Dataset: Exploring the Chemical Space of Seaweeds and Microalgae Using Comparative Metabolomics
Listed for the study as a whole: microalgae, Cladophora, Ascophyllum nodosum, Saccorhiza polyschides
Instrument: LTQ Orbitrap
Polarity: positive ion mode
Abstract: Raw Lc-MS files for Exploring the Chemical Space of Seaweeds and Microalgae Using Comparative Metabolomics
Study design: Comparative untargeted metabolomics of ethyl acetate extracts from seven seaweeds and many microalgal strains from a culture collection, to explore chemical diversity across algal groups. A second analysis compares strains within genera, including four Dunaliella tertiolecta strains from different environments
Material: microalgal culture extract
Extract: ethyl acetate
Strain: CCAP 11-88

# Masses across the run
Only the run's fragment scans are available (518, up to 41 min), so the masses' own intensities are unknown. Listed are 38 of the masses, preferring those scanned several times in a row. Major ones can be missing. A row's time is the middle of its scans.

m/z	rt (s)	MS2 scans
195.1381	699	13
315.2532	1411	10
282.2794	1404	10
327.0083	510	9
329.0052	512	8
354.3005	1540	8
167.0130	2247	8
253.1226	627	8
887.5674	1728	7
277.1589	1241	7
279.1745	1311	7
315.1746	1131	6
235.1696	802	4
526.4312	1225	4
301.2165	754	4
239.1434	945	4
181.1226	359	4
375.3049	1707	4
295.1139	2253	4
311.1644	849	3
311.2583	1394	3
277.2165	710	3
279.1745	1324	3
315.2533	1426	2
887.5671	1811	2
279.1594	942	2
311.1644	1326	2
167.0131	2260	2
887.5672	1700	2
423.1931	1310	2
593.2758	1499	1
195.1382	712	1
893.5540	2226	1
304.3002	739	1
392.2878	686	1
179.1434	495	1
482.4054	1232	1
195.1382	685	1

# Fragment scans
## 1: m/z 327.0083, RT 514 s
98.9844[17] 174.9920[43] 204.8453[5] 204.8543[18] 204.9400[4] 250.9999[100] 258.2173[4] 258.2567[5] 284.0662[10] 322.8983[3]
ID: Ion C9H19Cl3O4P+, likely [M+H]+ of C9H18Cl3O4P; structure open. (p = 0.90). Likely class: Organic phosphoric acids and derivatives. A better scan would help confirm this.
Chance of each structure for C9H18Cl3O4P [M+H]+: 32% Tris(1-chloro-2-propyl)phosphate, CC(CCl)OP(=O)(OC(C)CCl)OC(C)CCl; 4% Tris(2-chloropropyl) phosphate, CC(Cl)COP(=O)(OCC(C)Cl)OCC(C)Cl; 3% 1-chloropropan-2-yl bis(3-chloropropyl) phosphate, CC(CCl)OP(=O)(OCCCCl)OCCCCl; 61% something else

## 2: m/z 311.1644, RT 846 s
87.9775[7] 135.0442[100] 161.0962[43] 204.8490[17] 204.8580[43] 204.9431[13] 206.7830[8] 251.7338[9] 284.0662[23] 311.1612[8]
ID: [M+H]+ of C20H22O3; a weak lead is Avobenzone, COc1ccc(C(=O)CC(=O)c2ccc(C(C)(C)C)cc2)cc1 or something close to it. (p = 0.67). Likely class: Linear 1,3-diarylpropanoids.
Assigned peaks: 311.1612 C20H23O3+ (precursor); 161.0962 C11H13O+; 135.0442 C8H7O2+
Chance of each structure for C20H22O3 [M+H]+: 44% Avobenzone, COc1ccc(C(=O)CC(=O)c2ccc(C(C)(C)C)cc2)cc1; 56% something else

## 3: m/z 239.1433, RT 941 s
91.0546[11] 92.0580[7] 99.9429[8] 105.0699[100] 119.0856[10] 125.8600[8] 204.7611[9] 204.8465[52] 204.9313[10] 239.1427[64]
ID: Ion C17H19O+, likely [M+H]+ of C17H18O; structure open. A better scan would help confirm this. (p = 0.90).
Assigned peaks: 239.1427 C17H19O+ (precursor); 119.0856 C9H11+; 105.0699 C8H9+; 91.0546 C7H7+

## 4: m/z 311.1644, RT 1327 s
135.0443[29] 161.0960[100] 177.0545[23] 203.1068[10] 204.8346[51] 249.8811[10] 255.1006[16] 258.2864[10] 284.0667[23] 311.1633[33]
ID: [M+H]+ of C20H22O3; a weak lead is Avobenzone, COc1ccc(C(=O)CC(=O)c2ccc(C(C)(C)C)cc2)cc1 or something close to it. (p = 0.67). Likely class: Linear 1,3-diarylpropanoids.
Assigned peaks: 311.1633 C20H23O3+ (precursor); 255.1006 C16H15O3+ (C4H8 lost); 203.1068 C13H15O2+; 177.0545 C10H9O3+; 161.0960 C11H13O+; 135.0443 C8H7O2+
Chance of each structure for C20H22O3 [M+H]+: 44% Avobenzone, COc1ccc(C(=O)CC(=O)c2ccc(C(C)(C)C)cc2)cc1; 56% something else

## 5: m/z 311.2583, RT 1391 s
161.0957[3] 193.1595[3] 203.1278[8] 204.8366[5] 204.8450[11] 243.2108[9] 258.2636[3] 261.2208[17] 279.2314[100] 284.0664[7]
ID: Ion C19H35O3+, likely [M+H]+ of C19H34O3; structure open. (p = 0.91). Likely class: Fatty Acyls.
Assigned peaks: 279.2314 C18H31O2+ (CH4O lost); 261.2208 C18H29O+; 243.2108 C18H27+

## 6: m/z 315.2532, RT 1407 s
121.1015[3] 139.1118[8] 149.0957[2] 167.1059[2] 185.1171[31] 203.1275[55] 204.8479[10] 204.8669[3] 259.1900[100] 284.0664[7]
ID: Dibutyl sebacate, C18H34O4, [M+H]+, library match (level 2). SMILES CCCCOC(=O)CCCCCCCCC(=O)OCCCC. (Fatty Acyls).
Assigned peaks: 259.1900 C14H27O4+ (C4H8 lost); 203.1275 C10H19O4+; 185.1171 C10H17O3+; 167.1059 C10H15O2+; 149.0957 C10H13O+; 139.1118 C9H15O+; 121.1015 C9H13+

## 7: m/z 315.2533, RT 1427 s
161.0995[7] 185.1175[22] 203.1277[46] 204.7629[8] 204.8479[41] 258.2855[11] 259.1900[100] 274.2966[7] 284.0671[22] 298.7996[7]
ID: [M+H]+ of C18H34O4; a weak lead is Dibutyl sebacate, CCCCOC(=O)CCCCCCCCC(=O)OCCCC or something close to it. (p = 0.61). Likely class: Fatty Acyls.
Assigned peaks: 259.1900 C14H27O4+ (C4H8 lost); 203.1277 C10H19O4+; 185.1175 C10H17O3+
Chance of each structure for C18H34O4 [M+H]+: 44% Dibutyl sebacate, CCCCOC(=O)CCCCCCCCC(=O)OCCCC; 56% something else

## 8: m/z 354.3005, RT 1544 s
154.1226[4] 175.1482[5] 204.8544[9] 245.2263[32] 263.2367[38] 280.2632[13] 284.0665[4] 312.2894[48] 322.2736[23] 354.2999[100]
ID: Ion C21H40NO3+, likely [M+H]+ of C21H39NO3; structure open. (p = 0.95). Likely class: Fatty Acyls.
Assigned peaks: 354.2999 C21H40NO3+ (precursor); 322.2736 C20H36NO2+ (CH4O lost); 312.2894 C19H38NO2+ (C2H2O lost); 280.2632 C18H34NO+ (C3H6O2 lost); 263.2367 C18H31O+ (C3H9NO2 lost); 245.2263 C18H29+; 175.1482 C13H19+; 154.1226 C9H16NO+

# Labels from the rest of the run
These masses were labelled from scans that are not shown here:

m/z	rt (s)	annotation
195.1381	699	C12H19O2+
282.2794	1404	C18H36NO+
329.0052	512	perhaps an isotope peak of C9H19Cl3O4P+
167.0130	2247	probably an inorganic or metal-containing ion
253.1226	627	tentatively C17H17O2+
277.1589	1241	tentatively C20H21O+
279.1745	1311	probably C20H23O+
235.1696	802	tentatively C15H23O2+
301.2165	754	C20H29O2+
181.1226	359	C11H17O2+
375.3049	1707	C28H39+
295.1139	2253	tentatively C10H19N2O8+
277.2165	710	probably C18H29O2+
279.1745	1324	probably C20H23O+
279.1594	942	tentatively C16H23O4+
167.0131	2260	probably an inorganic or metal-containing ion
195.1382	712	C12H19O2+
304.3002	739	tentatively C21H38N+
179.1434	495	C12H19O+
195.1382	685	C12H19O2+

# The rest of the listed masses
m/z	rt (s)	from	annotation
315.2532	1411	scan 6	putatively Dibutyl sebacate, C18H34O4 [M+H]+, usually a lab contaminant
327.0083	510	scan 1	probably C9H18Cl3O4P [M+H]+
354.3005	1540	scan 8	probably C21H39NO3 [M+H]+
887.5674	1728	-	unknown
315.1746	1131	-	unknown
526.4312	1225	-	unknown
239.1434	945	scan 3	probably C17H18O [M+H]+
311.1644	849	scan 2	tentatively Avobenzone or an isomer, C20H22O3 [M+H]+
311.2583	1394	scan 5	probably C19H34O3 [M+H]+
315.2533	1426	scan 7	tentatively Dibutyl sebacate or an isomer, C18H34O4 [M+H]+, usually a lab contaminant
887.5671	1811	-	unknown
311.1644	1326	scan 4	tentatively Avobenzone or an isomer, C20H22O3 [M+H]+
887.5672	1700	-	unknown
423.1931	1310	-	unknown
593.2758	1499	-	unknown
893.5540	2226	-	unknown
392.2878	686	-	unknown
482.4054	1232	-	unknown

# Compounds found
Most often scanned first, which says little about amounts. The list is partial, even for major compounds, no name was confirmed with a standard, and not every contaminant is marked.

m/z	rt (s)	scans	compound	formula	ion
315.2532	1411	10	putatively Dibutyl sebacate, usually a lab contaminant	C18H34O4	[M+H]+
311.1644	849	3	tentatively Avobenzone or an isomer	C20H22O3	[M+H]+